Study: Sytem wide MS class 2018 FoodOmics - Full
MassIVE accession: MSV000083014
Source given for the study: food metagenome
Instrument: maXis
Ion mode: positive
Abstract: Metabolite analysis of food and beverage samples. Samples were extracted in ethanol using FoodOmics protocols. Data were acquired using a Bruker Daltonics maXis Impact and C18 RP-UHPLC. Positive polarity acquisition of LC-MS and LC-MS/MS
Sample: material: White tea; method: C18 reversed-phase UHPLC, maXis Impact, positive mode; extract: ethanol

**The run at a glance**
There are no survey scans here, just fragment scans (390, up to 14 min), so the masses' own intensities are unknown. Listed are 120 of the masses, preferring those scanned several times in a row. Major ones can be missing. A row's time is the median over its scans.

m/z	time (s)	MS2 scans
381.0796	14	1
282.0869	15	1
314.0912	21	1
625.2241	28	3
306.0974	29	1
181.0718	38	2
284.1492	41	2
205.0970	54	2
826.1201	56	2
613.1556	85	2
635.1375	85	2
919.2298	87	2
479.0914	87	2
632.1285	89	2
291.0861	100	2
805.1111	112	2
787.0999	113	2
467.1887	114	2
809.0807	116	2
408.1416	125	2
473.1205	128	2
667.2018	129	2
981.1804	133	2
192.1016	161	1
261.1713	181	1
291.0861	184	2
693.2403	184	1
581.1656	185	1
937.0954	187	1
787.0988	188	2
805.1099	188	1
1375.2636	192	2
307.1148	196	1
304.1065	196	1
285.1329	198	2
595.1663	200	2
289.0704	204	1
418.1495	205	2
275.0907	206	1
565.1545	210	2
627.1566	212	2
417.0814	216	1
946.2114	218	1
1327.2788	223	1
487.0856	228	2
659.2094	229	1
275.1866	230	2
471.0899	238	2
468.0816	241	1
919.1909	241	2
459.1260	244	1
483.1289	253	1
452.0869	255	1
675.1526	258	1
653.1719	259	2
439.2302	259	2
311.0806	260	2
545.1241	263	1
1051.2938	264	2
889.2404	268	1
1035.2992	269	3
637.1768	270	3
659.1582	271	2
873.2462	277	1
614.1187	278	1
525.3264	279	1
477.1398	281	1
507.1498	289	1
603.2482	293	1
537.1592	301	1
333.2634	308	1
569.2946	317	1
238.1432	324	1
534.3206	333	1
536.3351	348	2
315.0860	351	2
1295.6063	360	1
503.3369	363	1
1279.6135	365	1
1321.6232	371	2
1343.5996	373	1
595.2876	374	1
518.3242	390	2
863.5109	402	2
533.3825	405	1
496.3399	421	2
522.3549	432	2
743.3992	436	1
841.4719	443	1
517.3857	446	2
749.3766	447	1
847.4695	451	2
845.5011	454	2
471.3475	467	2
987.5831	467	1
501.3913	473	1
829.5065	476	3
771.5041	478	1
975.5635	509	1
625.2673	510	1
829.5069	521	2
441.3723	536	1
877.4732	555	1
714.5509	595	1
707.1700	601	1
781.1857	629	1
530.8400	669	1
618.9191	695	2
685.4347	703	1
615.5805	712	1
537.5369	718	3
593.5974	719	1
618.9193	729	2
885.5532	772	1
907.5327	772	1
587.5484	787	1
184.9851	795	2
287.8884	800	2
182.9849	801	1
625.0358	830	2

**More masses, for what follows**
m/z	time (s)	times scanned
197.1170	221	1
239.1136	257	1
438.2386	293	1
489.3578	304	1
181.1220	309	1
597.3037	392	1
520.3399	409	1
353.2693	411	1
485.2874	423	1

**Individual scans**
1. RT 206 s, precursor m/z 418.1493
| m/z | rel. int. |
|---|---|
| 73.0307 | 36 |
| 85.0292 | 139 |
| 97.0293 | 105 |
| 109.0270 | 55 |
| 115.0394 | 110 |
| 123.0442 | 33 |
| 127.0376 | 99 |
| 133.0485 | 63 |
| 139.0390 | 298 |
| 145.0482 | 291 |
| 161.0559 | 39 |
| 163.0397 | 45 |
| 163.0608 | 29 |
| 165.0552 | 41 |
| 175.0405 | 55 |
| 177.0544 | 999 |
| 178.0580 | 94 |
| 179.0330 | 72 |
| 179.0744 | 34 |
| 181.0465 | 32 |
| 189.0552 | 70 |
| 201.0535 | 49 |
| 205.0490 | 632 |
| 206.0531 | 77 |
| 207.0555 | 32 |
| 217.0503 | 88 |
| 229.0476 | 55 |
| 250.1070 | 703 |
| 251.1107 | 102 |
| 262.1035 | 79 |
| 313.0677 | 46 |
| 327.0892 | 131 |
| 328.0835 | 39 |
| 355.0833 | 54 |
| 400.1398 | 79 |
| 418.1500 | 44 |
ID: [M+H]+ of C21H23NO8. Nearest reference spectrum N-ethyl-2-pyrrolidinone substituted flavan-3-ols (three hydroxy groups on B-ring), CCN1C(=O)CCC1c1c(O)cc(O)c2c1OC(c1cc(O)c(O)c(O)c1)C(O)C2; the fit is partial, so an isomer is as likely. (Flavonoids).
Assigned peaks:
  m/z 418.1500 precursor
  m/z 250.1070 C13H16NO4+
  m/z 205.0490 C11H9O4+
  m/z 201.0535 C12H9O3+
  m/z 189.0552 C11H9O3+
  m/z 177.0544 C10H9O3+
  m/z 139.0390 C7H7O3+
  m/z 123.0442 C7H7O2+

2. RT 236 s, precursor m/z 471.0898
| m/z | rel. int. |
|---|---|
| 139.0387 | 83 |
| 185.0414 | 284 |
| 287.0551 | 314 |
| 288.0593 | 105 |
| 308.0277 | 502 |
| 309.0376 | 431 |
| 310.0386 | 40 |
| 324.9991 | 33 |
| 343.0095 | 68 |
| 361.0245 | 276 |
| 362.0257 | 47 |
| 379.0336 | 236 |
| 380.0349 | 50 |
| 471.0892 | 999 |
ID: [M+Na]+ of C21H20O11; probably Kaempferol-3-O-glucoside, O=c1c(OC2OC(CO)C(O)C(O)C2O)c(-c2ccc(O)cc2)oc2cc(O)cc(O)c12 or a near isomer. Class: Flavonoids.
Assigned peaks:
  m/z 471.0892 precursor
  m/z 309.0376 C15H10NaO6+
  m/z 308.0277 C15H9NaO6+•
  m/z 287.0551 C15H11O6+
  m/z 185.0414 C6H10NaO5+
  m/z 139.0387 C7H7O3+
Possible structures for C21H20O11 [M+Na]+ (probability):
  Kaempferol-3-O-glucoside, O=c1c(OC2OC(CO)C(O)C(O)C2O)c(-c2ccc(O)cc2)oc2cc(O)cc(O)c12 0.40
  O=c1cc2oc(-c3ccc(O)c(O)c3)c(OC3OC(CO)C(O)C(O)C3O)cc-2c(O)c1 0.09
  O=c1c(OCC2OC(O)C(O)C(O)C2O)c(-c2ccc(O)cc2)oc2cc(O)cc(O)c12 0.05
  something else 0.46

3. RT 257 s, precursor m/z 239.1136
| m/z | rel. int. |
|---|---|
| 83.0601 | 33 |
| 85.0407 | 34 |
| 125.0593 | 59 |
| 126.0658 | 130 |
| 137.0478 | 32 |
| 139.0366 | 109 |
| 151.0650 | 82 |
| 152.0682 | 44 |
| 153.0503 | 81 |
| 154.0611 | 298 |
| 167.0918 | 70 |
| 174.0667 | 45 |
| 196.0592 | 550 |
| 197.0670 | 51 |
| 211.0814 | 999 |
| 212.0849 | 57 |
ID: Tentatively 8-Ethoxycaffeine, CCOc1nc2c(c(=O)n(C)c(=O)n2C)n1C (C10H14N4O3, [M+H]+). Class: Imidazopyrimidines.
Assigned peaks:
  m/z 211.0814 C8H11N4O3+ loss of C2H4
  m/z 197.0670 C7H9N4O3+ loss of C3H6
  m/z 196.0592 C7H8N4O3+•
  m/z 174.0667 C9H8N3O+
  m/z 167.0918 C7H11N4O+ loss of C3H4O2
  m/z 154.0611 C6H8N3O2+ loss of C4H7NO
  m/z 139.0366 C5H5N3O2+•
  m/z 126.0658 C5H8N3O+
  m/z 125.0593 C7H9O2+
Possible structures for C10H14N4O3 [M+H]+ (probability):
  8-Ethoxycaffeine, CCOc1nc2c(c(=O)n(C)c(=O)n2C)n1C 0.69
  something else 0.31

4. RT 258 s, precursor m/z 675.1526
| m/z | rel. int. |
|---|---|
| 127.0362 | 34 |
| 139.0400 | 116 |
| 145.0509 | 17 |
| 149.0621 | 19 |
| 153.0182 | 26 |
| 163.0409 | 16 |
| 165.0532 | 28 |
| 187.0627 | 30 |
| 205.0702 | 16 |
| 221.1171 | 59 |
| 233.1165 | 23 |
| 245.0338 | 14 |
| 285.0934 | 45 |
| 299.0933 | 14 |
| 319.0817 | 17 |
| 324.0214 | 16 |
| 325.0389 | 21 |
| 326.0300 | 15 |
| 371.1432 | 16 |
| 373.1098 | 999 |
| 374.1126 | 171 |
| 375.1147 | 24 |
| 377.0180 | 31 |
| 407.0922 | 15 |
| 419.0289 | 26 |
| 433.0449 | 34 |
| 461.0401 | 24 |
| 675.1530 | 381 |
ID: Tentatively CC(=O)OC1C(Oc2c(-c3ccc(O)c(O)c3)oc3cc(O)cc(O)c3c2=O)OC(COC2OC(C)C(O)C(O)C2O)C(O)C1O or a related isomer (C29H32O17, [M+Na]+). Class: Flavonoids.
Assigned peaks:
  m/z 675.1530 precursor
  m/z 373.1098 C14H22NaO10+
  m/z 285.0934 C11H18NaO7+
  m/z 221.1171 C13H17O3+
Possible structures for C29H32O17 [M+Na]+ (probability):
  CC(=O)OC1C(Oc2c(-c3ccc(O)c(O)c3)oc3cc(O)cc(O)c3c2=O)OC(COC2OC(C)C(O)C(O)C2O)C(O)C1O 0.19
  CC(=O)OCC1OC(OC2C(C)OC(Oc3c(-c4ccc(O)c(O)c4)oc4cc(O)cc(O)c4c3=O)C(O)C2O)C(O)C(O)C1O 0.04
  something else 0.77

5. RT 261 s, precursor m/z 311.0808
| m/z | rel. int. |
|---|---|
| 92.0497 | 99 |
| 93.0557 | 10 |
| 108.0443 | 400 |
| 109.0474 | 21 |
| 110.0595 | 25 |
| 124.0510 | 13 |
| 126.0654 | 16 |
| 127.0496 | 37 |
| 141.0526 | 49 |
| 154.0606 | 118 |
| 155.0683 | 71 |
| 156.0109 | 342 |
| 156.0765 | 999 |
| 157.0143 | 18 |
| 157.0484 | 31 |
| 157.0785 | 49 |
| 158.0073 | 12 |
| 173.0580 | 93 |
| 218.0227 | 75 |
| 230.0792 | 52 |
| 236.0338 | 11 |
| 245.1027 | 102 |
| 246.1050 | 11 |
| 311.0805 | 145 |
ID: [M+H]+ of C12H14N4O4S, probably Sulfadimethoxine, COc1cc(NS(=O)(=O)c2ccc(N)cc2)nc(OC)n1. Class: Benzene and substituted derivatives.
Assigned peaks:
  m/z 311.0805 precursor
  m/z 245.1027 C12H13N4O2+ loss of H2O2S
  m/z 218.0227 C6H8N3O4S+ from *S(=O)(=O)Nc1cc(OC)nc(OC)n1
  m/z 156.0765 C6H10N3O2+ from *Nc1cc(OC)nc(OC)n1
  m/z 156.0109 C6H6NO2S+ from *S(=O)(=O)c1ccc(N)cc1
  m/z 154.0606 C6H8N3O2+ from *Nc1cc(OC)nc(OC)n1
  m/z 108.0443 C6H6NO+
  m/z 92.0497 C6H6N+ from *c1ccc(N)cc1
Possible structures for C12H14N4O4S [M+H]+ (probability):
  Sulfadimethoxine, COc1cc(NS(=O)(=O)c2ccc(N)cc2)nc(OC)n1 0.79
  sulphamoprine, COc1cc(OC)nc(NS(=O)(=O)c2ccc(N)cc2)n1 0.09
  Sulfadoxine, COc1ncnc(NS(=O)(=O)c2ccc(N)cc2)c1OC 0.05
  something else 0.07

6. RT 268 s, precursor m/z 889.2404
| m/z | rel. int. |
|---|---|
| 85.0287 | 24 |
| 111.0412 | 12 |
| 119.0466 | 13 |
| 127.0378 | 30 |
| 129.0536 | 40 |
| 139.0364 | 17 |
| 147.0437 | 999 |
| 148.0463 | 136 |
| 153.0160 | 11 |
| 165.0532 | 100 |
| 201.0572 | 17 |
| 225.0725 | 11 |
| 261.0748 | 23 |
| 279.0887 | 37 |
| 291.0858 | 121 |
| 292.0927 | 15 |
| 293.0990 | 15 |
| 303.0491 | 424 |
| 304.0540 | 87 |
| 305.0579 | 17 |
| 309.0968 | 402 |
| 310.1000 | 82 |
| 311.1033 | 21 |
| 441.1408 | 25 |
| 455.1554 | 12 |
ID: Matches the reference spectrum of camelliquercetiside C. Formula C41H44O22, ion [M+H]+, structure CC1OC(OCC2OC(Oc3c(-c4ccc(O)c(O)c4)oc4cc(O)cc(O)c4c3=O)C(OC(=O)C=Cc3ccc(O)cc3)C(OC3OCC(O)C(O)C3O)C2O)C(O)C(O)C1O. Stereochemistry is not determined. Belongs to Phenylpropanoids and polyketides > Flavonoids.
Assigned peaks:
  m/z 455.1554 C21H27O11+
  m/z 309.0968 C15H17O7+
  m/z 303.0491 C15H11O7+
  m/z 291.0858 C15H15O6+
  m/z 261.0748 C14H13O5+
  m/z 147.0437 C9H7O2+
  m/z 129.0536 C6H9O3+
  m/z 127.0378 C6H7O3+

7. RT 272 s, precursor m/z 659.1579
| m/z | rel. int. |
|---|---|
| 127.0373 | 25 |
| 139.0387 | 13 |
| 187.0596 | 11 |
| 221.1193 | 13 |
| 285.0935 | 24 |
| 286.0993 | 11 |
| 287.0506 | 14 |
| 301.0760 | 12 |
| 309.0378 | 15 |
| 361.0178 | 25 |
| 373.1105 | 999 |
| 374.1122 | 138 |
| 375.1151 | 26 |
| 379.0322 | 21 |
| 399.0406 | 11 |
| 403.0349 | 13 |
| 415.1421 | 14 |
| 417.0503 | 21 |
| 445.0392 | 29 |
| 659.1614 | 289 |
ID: Tentatively CC(=O)OC1C(O)C(CO)OC(Oc2c(-c3ccc(O)cc3)oc3cc(O)cc(O)c3c2=O)C1OC1OC(C)C(O)C(O)C1O or a related isomer (C29H32O16, [M+Na]+). Class: Flavonoids.

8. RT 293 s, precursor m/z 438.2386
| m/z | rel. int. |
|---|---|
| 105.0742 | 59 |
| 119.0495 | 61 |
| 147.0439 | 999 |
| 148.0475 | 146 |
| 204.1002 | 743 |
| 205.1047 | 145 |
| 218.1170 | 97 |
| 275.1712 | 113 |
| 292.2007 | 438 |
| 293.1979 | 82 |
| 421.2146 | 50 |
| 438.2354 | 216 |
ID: [M+H]+ of C25H31N3O4, probably Dicoumaroyl Spermidine, O=C(C=Cc1ccc(O)cc1)NCCCCNCCCNC(=O)C=Cc1ccc(O)cc1.
Assigned peaks:
  m/z 438.2354 precursor
  m/z 292.2007 C16H26N3O2+
  m/z 218.1170 C13H16NO2+ from *CCCCNC(=O)C=Cc1ccc(O)cc1
  m/z 147.0439 C9H7O2+ coumaroyl acylium
  m/z 119.0495 C8H7O+ from *C=Cc1ccc(O)cc1
Possible structures for C25H31N3O4 [M+H]+ (probability):
  Dicoumaroyl Spermidine, O=C(C=Cc1ccc(O)cc1)NCCCCNCCCNC(=O)C=Cc1ccc(O)cc1 0.78
  O=C1CC(c2ccc(O)cc2)NCCCN(C(=O)C=Cc2ccc(O)cc2)CCCCN1 0.07
  something else 0.15

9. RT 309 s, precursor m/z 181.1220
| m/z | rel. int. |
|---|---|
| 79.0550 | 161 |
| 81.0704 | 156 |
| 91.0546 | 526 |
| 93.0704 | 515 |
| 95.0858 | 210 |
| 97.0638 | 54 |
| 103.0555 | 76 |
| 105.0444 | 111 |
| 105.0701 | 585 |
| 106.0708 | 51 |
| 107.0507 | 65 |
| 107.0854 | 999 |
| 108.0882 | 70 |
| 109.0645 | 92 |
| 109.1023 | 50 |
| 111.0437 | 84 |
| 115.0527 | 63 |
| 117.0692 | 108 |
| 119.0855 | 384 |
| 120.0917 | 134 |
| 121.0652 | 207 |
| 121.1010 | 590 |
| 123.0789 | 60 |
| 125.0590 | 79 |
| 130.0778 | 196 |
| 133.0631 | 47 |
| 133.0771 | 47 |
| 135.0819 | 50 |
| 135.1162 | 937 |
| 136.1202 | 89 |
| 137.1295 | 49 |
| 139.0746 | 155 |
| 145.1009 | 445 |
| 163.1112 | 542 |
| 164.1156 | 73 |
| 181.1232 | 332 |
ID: Formula C11H16O2, ion [M+H]+. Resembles Dihydroactinidiolide (CC1(C)CCCC2(C)OC(=O)C=C12) but not peak for peak; possibly an isomer. Compound class: Benzofurans.
Assigned peaks:
  m/z 181.1232 precursor
  m/z 163.1112 C11H15O+ loss of H2O
  m/z 145.1009 C11H13+ loss of 2 H2O
  m/z 139.0746 C8H11O2+ loss of C3H6
  m/z 135.1162 C10H15+ loss of CH2O2
  m/z 130.0778 C10H10+•
  m/z 125.0590 C7H9O2+ loss of C4H8
  m/z 121.1010 C9H13+ loss of C2H4O2
  m/z 121.0652 C8H9O+ loss of C3H8O
  m/z 119.0855 C9H11+ loss of C2H6O2
  m/z 117.0692 C9H9+
  m/z 111.0437 C6H7O2+ loss of C5H10
  m/z 109.0645 C7H9O+ loss of C4H8O
  m/z 107.0854 C8H11+ loss of C3H6O2
  m/z 105.0701 C8H9+ loss of C3H8O2
  m/z 97.0638 C6H9O+ loss of C5H8O
  m/z 95.0858 C7H11+ loss of C4H6O2
  m/z 93.0704 C7H9+ loss of C4H8O2
  m/z 91.0546 C7H7+ loss of C4H10O2
  m/z 81.0704 C6H9+
  m/z 79.0550 C6H7+

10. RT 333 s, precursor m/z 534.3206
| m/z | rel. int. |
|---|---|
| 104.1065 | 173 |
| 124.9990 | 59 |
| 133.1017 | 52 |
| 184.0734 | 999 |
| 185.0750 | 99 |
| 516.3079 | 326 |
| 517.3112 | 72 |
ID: A weak lead: LPC 18:3;O, C26H48NO8P, [M+H]+.
Assigned peaks:
  m/z 516.3079 C26H47NO7P+ loss of H2O
  m/z 184.0734 C5H15NO4P+
  m/z 133.1017 C10H13+
  m/z 124.9990 C2H6O4P+
  m/z 104.1065 C5H14NO+

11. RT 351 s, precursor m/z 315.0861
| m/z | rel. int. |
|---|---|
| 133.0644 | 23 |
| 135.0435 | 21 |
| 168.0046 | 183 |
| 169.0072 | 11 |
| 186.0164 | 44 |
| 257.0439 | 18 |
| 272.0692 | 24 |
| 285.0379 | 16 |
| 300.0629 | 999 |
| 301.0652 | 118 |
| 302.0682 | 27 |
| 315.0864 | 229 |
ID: Level 2: Pectolinarigenin | C17H14O6 | [M+H]+ | c1cc(OC)ccc1-c1cc(=O)c2c(O)c(OC)c(O)cc2o1 The isomer Velutin (COc1cc(O)c2c(=O)cc(-c3ccc(O)c(OC)c3)oc2c1) fits about as well. (Flavonoids).
Assigned peaks:
  m/z 315.0864 precursor
  m/z 300.0629 C16H12O6+•
  m/z 285.0379 C15H9O6+ loss of C2H6
  m/z 257.0439 C14H9O5+ loss of C3H6O
  m/z 168.0046 C7H4O5+•
  m/z 135.0435 C8H7O2+
  m/z 133.0644 C9H9O+

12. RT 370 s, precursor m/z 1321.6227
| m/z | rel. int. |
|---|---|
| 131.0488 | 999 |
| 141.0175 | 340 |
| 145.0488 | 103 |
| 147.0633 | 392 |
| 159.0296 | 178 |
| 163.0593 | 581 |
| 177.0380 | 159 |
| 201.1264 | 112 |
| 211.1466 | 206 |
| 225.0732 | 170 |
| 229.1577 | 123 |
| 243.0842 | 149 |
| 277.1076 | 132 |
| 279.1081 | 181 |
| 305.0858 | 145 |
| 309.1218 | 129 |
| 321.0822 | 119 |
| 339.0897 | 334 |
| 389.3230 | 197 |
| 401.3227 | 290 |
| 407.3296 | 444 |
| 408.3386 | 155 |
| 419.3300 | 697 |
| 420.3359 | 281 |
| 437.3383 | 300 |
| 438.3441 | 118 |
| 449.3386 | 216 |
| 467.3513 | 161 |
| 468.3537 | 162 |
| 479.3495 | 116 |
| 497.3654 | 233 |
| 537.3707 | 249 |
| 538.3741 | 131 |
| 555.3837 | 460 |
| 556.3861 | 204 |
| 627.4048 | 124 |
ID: Tentatively Assamsaponin J, CC(=O)OC1C(OC(=O)C=Cc2ccccc2)C2(CO)C(OC(C)=O)CC3(C)C(=CCC4C5(C)CCC(OC6OC(C(=O)O)C(O)C(OC7OCC(O)C(O)C7OC7OC(C)C(O)C(O)C7O)C6OC6OC(CO)C(O)C(O)C6O)C(C)(C)C5CCC43C)C2CC1(C)C or a related isomer (C66H96O27, [M+H]+). Class: Prenol lipids.
Assigned peaks:
  m/z 497.3654 C25H53O9+
  m/z 479.3495 C32H47O3+
  m/z 467.3513 C31H47O3+
  m/z 449.3386 C31H45O2+
  m/z 419.3300 C30H43O+
  m/z 408.3386 C29H44O+•
  m/z 407.3296 C29H43O+
  m/z 321.0822 C12H17O10+
  m/z 305.0858 C12H17O9+
  m/z 279.1081 C11H19O8+
  m/z 277.1076 C15H17O5+
  m/z 229.1577 C16H21O+
  m/z 201.1264 C14H17O+
  m/z 177.0380 C6H9O6+
  m/z 163.0593 C6H11O5+
  m/z 145.0488 C6H9O4+
  m/z 141.0175 C6H5O4+
  m/z 131.0488 C9H7O+
Possible structures for C66H96O27 [M+H]+ (probability):
  Assamsaponin J, CC(=O)OC1C(OC(=O)C=Cc2ccccc2)C2(CO)C(OC(C)=O)CC3(C)C(=CCC4C5(C)CCC(OC6OC(C(=O)O)C(O)C(OC7OCC(O)C(O)C7OC7OC(C)C(O)C(O)C7O)C6OC6OC(CO)C(O)C(O)C6O)C(C)(C)C5CCC43C)C2CC1(C)C 0.35
  something else 0.65

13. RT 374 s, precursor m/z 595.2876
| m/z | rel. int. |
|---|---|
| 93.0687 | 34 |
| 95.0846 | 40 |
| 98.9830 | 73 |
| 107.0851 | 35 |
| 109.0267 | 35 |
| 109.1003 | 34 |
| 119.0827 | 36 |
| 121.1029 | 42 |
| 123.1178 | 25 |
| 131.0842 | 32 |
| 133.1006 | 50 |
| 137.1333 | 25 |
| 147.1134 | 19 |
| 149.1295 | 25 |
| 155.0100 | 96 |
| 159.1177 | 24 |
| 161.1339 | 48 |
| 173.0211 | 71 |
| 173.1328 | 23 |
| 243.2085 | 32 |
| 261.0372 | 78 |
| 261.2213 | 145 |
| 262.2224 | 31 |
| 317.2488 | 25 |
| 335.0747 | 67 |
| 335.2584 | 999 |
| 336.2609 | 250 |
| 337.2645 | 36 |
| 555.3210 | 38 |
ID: Likely the lipid LPI 18:3 (C27H47O12P, [M+H]+).
Assigned peaks:
  m/z 335.2584 C21H35O3+
  m/z 335.0747 C9H20O11P+
  m/z 261.2213 C18H29O+
  m/z 261.0372 C6H14O9P+
  m/z 173.0211 C3H10O6P+
  m/z 155.0100 C3H8O5P+
  m/z 133.1006 C10H13+
  m/z 98.9830 H4O4P+
  m/z 95.0846 C7H11+

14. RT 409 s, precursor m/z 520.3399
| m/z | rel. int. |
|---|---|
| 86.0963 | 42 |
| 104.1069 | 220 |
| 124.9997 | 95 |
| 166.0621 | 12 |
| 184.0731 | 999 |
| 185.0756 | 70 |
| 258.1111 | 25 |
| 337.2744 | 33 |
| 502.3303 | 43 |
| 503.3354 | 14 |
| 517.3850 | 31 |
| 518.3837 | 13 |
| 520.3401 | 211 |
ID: Level 3: LPC 18:2 | C26H50NO7P | [M+H]+. The chain is known only by its carbons and double bonds.
Assigned peaks:
  m/z 520.3401 precursor
  m/z 502.3303 C26H49NO6P+ loss of H2O
  m/z 184.0731 C5H15NO4P+
  m/z 124.9997 C2H6O4P+
  m/z 104.1069 C5H14NO+
  m/z 86.0963 C5H12N+

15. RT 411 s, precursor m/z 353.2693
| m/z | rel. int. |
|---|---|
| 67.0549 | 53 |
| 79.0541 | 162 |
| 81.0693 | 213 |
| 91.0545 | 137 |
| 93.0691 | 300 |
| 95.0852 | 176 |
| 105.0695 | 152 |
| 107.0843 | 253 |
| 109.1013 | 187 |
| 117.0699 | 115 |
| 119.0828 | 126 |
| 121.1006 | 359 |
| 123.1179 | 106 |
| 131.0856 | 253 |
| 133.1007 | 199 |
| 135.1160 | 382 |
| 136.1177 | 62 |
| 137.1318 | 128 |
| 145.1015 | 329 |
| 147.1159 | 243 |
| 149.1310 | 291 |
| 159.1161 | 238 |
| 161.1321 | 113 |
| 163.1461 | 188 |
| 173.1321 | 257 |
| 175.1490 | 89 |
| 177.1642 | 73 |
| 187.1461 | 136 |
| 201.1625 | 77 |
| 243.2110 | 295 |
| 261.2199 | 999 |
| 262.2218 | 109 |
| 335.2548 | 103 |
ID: [M+H]+ of MG 18:3, C21H36O4.
Assigned peaks:
  m/z 261.2199 C18H29O+ loss of C3H8O3
  m/z 243.2110 C18H27+
  m/z 177.1642 C13H21+
  m/z 173.1321 C13H17+
  m/z 161.1321 C12H17+
  m/z 159.1161 C12H15+
  m/z 147.1159 C11H15+
  m/z 145.1015 C11H13+
  m/z 137.1318 C10H17+
  m/z 135.1160 C10H15+
  m/z 133.1007 C10H13+
  m/z 131.0856 C10H11+
  m/z 121.1006 C9H13+
  m/z 117.0699 C9H9+
  m/z 109.1013 C8H13+
  m/z 105.0695 C8H9+
  m/z 95.0852 C7H11+
  m/z 93.0691 C7H9+
  m/z 91.0545 C7H7+
  m/z 81.0693 C6H9+
  m/z 79.0541 C6H7+
  m/z 67.0549 C5H7+

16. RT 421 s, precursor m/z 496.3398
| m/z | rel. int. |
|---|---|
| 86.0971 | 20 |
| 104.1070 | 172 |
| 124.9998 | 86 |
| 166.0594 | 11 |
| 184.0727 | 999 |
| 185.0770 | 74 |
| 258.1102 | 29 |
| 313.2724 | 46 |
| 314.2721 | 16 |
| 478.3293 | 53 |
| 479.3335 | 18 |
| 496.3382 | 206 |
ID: lysophosphatidylcholine; LPC 16:0; C24H50NO7P; [M+H]+. Branching and the place of the chain on the backbone are not determined.
Assigned peaks:
  m/z 496.3382 precursor
  m/z 478.3293 C24H49NO6P+ loss of H2O
  m/z 313.2724 C19H37O3+
  m/z 184.0727 C5H15NO4P+
  m/z 124.9998 C2H6O4P+
  m/z 104.1070 C5H14NO+

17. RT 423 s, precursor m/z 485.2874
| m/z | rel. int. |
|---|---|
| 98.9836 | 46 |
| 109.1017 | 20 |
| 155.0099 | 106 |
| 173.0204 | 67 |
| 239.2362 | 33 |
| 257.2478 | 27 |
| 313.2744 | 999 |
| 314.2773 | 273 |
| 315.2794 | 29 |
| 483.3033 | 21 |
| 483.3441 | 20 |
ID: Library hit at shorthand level: LPG 16:0 | C22H45O9P | [M+H]+. Compound class: lysophosphatidylglycerol.
Assigned peaks:
  m/z 313.2744 C19H37O3+
  m/z 257.2478 C16H33O2+
  m/z 239.2362 C16H31O+
  m/z 173.0204 C3H10O6P+
  m/z 155.0099 C3H8O5P+
  m/z 109.1017 C8H13+

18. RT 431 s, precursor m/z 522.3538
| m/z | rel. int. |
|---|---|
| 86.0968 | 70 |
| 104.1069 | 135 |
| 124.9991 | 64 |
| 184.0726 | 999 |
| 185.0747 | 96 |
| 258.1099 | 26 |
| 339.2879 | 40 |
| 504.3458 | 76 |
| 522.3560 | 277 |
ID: lysophosphatidylcholine; LPC 18:1; C26H52NO7P; [M+H]+. The chain is known only by its carbons and double bonds.
Assigned peaks:
  m/z 522.3560 precursor
  m/z 504.3458 C26H51NO6P+ loss of H2O
  m/z 184.0726 C5H15NO4P+
  m/z 124.9991 C2H6O4P+
  m/z 104.1069 C5H14NO+
  m/z 86.0968 C5H12N+

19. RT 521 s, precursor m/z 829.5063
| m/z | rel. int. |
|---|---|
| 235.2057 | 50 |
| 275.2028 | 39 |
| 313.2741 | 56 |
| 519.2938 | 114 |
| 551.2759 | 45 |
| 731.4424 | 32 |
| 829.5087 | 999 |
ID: Tentatively Telithromycin, CCC1OC(=O)C(C)C(=O)C(C)C(OC2OC(C)CC(N(C)C)C2O)C(C)(OC)CC(C)C(=O)C(C)C2N(CCCCn3cnc(-c4cccnc4)c3)C(=O)OC12C (C43H65N5O10, [M+NH4]+).
Assigned peaks:
  m/z 829.5087 precursor
  m/z 731.4424 C38H61N5O9+•
  m/z 551.2759 C31H39N2O7+
  m/z 313.2741 C19H37O3+
  m/z 235.2057 C16H27O+

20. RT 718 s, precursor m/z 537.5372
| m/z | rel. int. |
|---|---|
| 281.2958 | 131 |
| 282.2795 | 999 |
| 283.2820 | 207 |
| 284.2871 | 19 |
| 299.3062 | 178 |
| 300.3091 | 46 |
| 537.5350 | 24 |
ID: Tentatively N-[2-(hexadecanoylamino)ethyl]hexadecanamide, CCCCCCCCCCCCCCCC(=O)NCCNC(=O)CCCCCCCCCCCCCCC or a related isomer (C34H68N2O2, [M+H]+). Class: Fatty Acyls.
Assigned peaks:
  m/z 537.5350 precursor
  m/z 299.3062 C18H39N2O+
  m/z 282.2795 C18H36NO+
  m/z 281.2958 C18H37N2+

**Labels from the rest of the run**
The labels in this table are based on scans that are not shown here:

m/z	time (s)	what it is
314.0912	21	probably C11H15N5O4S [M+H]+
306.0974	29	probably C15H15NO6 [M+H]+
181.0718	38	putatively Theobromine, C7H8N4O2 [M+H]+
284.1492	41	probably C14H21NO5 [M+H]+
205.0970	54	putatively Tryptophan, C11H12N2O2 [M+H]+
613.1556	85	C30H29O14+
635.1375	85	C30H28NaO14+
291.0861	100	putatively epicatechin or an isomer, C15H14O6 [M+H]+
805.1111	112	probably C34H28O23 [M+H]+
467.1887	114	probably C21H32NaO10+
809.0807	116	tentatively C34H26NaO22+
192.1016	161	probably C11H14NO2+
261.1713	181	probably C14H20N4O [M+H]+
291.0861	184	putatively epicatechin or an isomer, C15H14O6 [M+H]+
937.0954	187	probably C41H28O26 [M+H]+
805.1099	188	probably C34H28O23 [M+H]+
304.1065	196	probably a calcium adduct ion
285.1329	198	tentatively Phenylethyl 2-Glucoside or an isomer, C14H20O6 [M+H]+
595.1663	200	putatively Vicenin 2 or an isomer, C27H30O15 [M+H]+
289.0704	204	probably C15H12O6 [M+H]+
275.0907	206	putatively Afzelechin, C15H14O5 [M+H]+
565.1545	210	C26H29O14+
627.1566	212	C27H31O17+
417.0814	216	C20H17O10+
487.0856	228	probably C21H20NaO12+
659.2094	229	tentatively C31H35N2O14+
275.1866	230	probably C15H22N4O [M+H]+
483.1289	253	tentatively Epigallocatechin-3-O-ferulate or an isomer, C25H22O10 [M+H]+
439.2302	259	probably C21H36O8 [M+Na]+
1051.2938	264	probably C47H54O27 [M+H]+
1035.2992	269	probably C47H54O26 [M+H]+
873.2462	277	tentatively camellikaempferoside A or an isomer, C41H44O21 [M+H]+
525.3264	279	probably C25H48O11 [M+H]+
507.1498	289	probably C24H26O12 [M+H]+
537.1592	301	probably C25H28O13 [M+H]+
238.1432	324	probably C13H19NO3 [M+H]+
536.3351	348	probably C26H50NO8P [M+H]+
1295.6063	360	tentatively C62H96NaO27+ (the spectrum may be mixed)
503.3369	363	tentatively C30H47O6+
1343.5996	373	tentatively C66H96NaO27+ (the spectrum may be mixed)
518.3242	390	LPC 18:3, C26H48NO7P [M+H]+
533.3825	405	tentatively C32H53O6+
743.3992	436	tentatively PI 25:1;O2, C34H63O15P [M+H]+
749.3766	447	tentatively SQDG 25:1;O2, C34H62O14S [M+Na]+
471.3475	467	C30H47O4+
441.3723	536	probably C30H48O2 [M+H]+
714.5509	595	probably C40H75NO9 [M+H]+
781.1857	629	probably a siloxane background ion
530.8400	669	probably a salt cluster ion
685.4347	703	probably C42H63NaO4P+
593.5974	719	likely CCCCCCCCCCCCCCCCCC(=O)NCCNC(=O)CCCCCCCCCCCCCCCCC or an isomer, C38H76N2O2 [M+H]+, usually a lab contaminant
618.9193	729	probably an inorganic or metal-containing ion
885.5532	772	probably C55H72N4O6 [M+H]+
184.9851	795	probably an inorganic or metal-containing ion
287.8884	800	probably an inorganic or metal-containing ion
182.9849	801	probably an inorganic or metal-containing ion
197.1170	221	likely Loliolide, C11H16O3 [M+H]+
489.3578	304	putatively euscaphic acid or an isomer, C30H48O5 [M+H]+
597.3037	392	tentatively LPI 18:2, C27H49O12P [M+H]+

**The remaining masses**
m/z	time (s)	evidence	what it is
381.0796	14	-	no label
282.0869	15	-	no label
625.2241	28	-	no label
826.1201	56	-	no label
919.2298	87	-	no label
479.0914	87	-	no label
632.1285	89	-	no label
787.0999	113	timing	probably [M+H-H2O]+ of the molecule that gives 805.1111 (C34H28O23)
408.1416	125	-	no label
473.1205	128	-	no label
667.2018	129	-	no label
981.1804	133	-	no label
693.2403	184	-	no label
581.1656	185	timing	probably [2M+H]+ of the molecule that gives 291.0861 (putatively epicatechin or an isomer)
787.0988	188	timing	probably [M+H-H2O]+ of the molecule that gives 805.1099 (C34H28O23)
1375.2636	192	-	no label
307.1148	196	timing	probably [M+Na]+ of the molecule that gives 285.1329 (tentatively Phenylethyl 2-Glucoside or an isomer)
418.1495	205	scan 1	tentatively N-ethyl-2-pyrrolidinone substituted flavan-3-ols (three hydroxy groups on B-ring) or an isomer, C21H23NO8 [M+H]+
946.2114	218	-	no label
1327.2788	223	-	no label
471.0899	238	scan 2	likely Kaempferol-3-O-glucoside or an isomer, C21H20O11 [M+Na]+
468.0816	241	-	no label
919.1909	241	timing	probably [2M+Na]+ of the molecule that gives 471.0899 (likely Kaempferol-3-O-glucoside or an isomer)
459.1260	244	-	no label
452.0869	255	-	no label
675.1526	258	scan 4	tentatively CC(=O)OC1C(Oc2c(-c3ccc(O)c(O)c3)oc3cc(O)cc(O)c3c2=O)OC(COC2OC(C)C(O)C(O)C2O)C(O)C1O or an isomer, C29H32O17 [M+Na]+
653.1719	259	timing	probably [M+H]+ of the molecule that gives 675.1526 (C29H32O17)
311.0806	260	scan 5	likely Sulfadimethoxine, C12H14N4O4S [M+H]+, often an added standard
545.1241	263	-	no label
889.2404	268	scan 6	putatively camelliquercetiside C or an isomer, C41H44O22 [M+H]+
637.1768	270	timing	probably [M+H]+ of the molecule that gives 659.1582 (C29H32O16)
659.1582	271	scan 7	tentatively CC(=O)OC1C(O)C(CO)OC(Oc2c(-c3ccc(O)cc3)oc3cc(O)cc(O)c3c2=O)C1OC1OC(C)C(O)C(O)C1O or an isomer, C29H32O16 [M+Na]+
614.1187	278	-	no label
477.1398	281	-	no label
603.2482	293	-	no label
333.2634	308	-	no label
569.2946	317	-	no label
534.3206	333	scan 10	tentatively LPC 18:3;O, C26H48NO8P [M+H]+
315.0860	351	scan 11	putatively Pectolinarigenin or an isomer, C17H14O6 [M+H]+
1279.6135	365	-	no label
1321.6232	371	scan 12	tentatively Assamsaponin J or an isomer, C66H96O27 [M+H]+
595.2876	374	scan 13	likely LPI 18:3, C27H47O12P [M+H]+
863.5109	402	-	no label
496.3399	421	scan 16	LPC 16:0, C24H50NO7P [M+H]+
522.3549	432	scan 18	LPC 18:1, C26H52NO7P [M+H]+
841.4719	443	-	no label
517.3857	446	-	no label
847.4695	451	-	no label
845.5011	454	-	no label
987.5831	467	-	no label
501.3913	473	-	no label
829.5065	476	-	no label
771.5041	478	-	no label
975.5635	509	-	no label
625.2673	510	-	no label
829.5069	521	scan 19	tentatively Telithromycin, C43H65N5O10 [M+NH4]+
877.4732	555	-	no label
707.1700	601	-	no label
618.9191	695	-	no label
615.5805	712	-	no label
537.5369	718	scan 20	tentatively N-[2-(hexadecanoylamino)ethyl]hexadecanamide or an isomer, C34H68N2O2 [M+H]+, usually a lab contaminant
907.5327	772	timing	probably [M+Na]+ of the molecule that gives 885.5532 (C55H72N4O6)
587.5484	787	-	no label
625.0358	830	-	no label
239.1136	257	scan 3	tentatively 8-Ethoxycaffeine, C10H14N4O3 [M+H]+
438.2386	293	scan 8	likely Dicoumaroyl Spermidine, C25H31N3O4 [M+H]+
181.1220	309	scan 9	tentatively Dihydroactinidiolide or an isomer, C11H16O2 [M+H]+
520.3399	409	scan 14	LPC 18:2, C26H50NO7P [M+H]+
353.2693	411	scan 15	MG 18:3, C21H36O4 [M+H]+
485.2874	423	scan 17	putatively LPG 16:0, C22H45O9P [M+H]+

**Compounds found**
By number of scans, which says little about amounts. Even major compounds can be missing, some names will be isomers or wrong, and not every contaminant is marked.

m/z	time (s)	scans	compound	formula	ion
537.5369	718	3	tentatively N-[2-(hexadecanoylamino)ethyl]hexadecanamide or an isomer, usually a lab contaminant	C34H68N2O2	[M+H]+
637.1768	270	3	tentatively CC(=O)OC1C(O)C(CO)OC(Oc2c(-c3ccc(O)cc3)oc3cc(O)cc(O)c3c2=O)C1OC1OC(C)C(O)C(O)C1O or an isomer	C29H32O16	probably [M+H]+
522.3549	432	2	LPC 18:1	C26H52NO7P	[M+H]+
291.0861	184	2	putatively epicatechin or an isomer	C15H14O6	[M+H]+
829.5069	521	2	tentatively Telithromycin	C43H65N5O10	[M+NH4]+
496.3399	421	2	LPC 16:0	C24H50NO7P	[M+H]+
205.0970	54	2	putatively Tryptophan	C11H12N2O2	[M+H]+
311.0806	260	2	likely Sulfadimethoxine, often an added standard	C12H14N4O4S	[M+H]+
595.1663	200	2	putatively Vicenin 2 or an isomer	C27H30O15	[M+H]+
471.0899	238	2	likely Kaempferol-3-O-glucoside or an isomer	C21H20O11	[M+Na]+
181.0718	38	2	putatively Theobromine	C7H8N4O2	[M+H]+
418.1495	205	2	tentatively N-ethyl-2-pyrrolidinone substituted flavan-3-ols (three hydroxy groups on B-ring) or an isomer	C21H23NO8	[M+H]+
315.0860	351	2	putatively Pectolinarigenin or an isomer	C17H14O6	[M+H]+
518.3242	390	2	LPC 18:3	C26H48NO7P	[M+H]+
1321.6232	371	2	tentatively Assamsaponin J or an isomer	C66H96O27	[M+H]+
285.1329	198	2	tentatively Phenylethyl 2-Glucoside or an isomer	C14H20O6	[M+H]+
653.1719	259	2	tentatively CC(=O)OC1C(Oc2c(-c3ccc(O)c(O)c3)oc3cc(O)cc(O)c3c2=O)OC(COC2OC(C)C(O)C(O)C2O)C(O)C1O or an isomer	C29H32O17	probably [M+H]+
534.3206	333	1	tentatively LPC 18:3;O	C26H48NO8P	[M+H]+
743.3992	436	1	tentatively PI 25:1;O2	C34H63O15P	[M+H]+
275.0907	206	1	putatively Afzelechin	C15H14O5	[M+H]+
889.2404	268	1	putatively camelliquercetiside C or an isomer	C41H44O22	[M+H]+
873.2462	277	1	tentatively camellikaempferoside A or an isomer	C41H44O21	[M+H]+
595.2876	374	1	likely LPI 18:3	C27H47O12P	[M+H]+
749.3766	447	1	tentatively SQDG 25:1;O2	C34H62O14S	[M+Na]+
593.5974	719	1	likely CCCCCCCCCCCCCCCCCC(=O)NCCNC(=O)CCCCCCCCCCCCCCCCC or an isomer, usually a lab contaminant	C38H76N2O2	[M+H]+
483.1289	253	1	tentatively Epigallocatechin-3-O-ferulate or an isomer	C25H22O10	[M+H]+
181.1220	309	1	tentatively Dihydroactinidiolide or an isomer	C11H16O2	[M+H]+
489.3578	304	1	putatively euscaphic acid or an isomer	C30H48O5	[M+H]+
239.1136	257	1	tentatively 8-Ethoxycaffeine	C10H14N4O3	[M+H]+
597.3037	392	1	tentatively LPI 18:2	C27H49O12P	[M+H]+
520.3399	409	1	LPC 18:2	C26H50NO7P	[M+H]+
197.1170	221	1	likely Loliolide	C11H16O3	[M+H]+
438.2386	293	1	likely Dicoumaroyl Spermidine	C25H31N3O4	[M+H]+
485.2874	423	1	putatively LPG 16:0	C22H45O9P	[M+H]+
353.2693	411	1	MG 18:3	C21H36O4	[M+H]+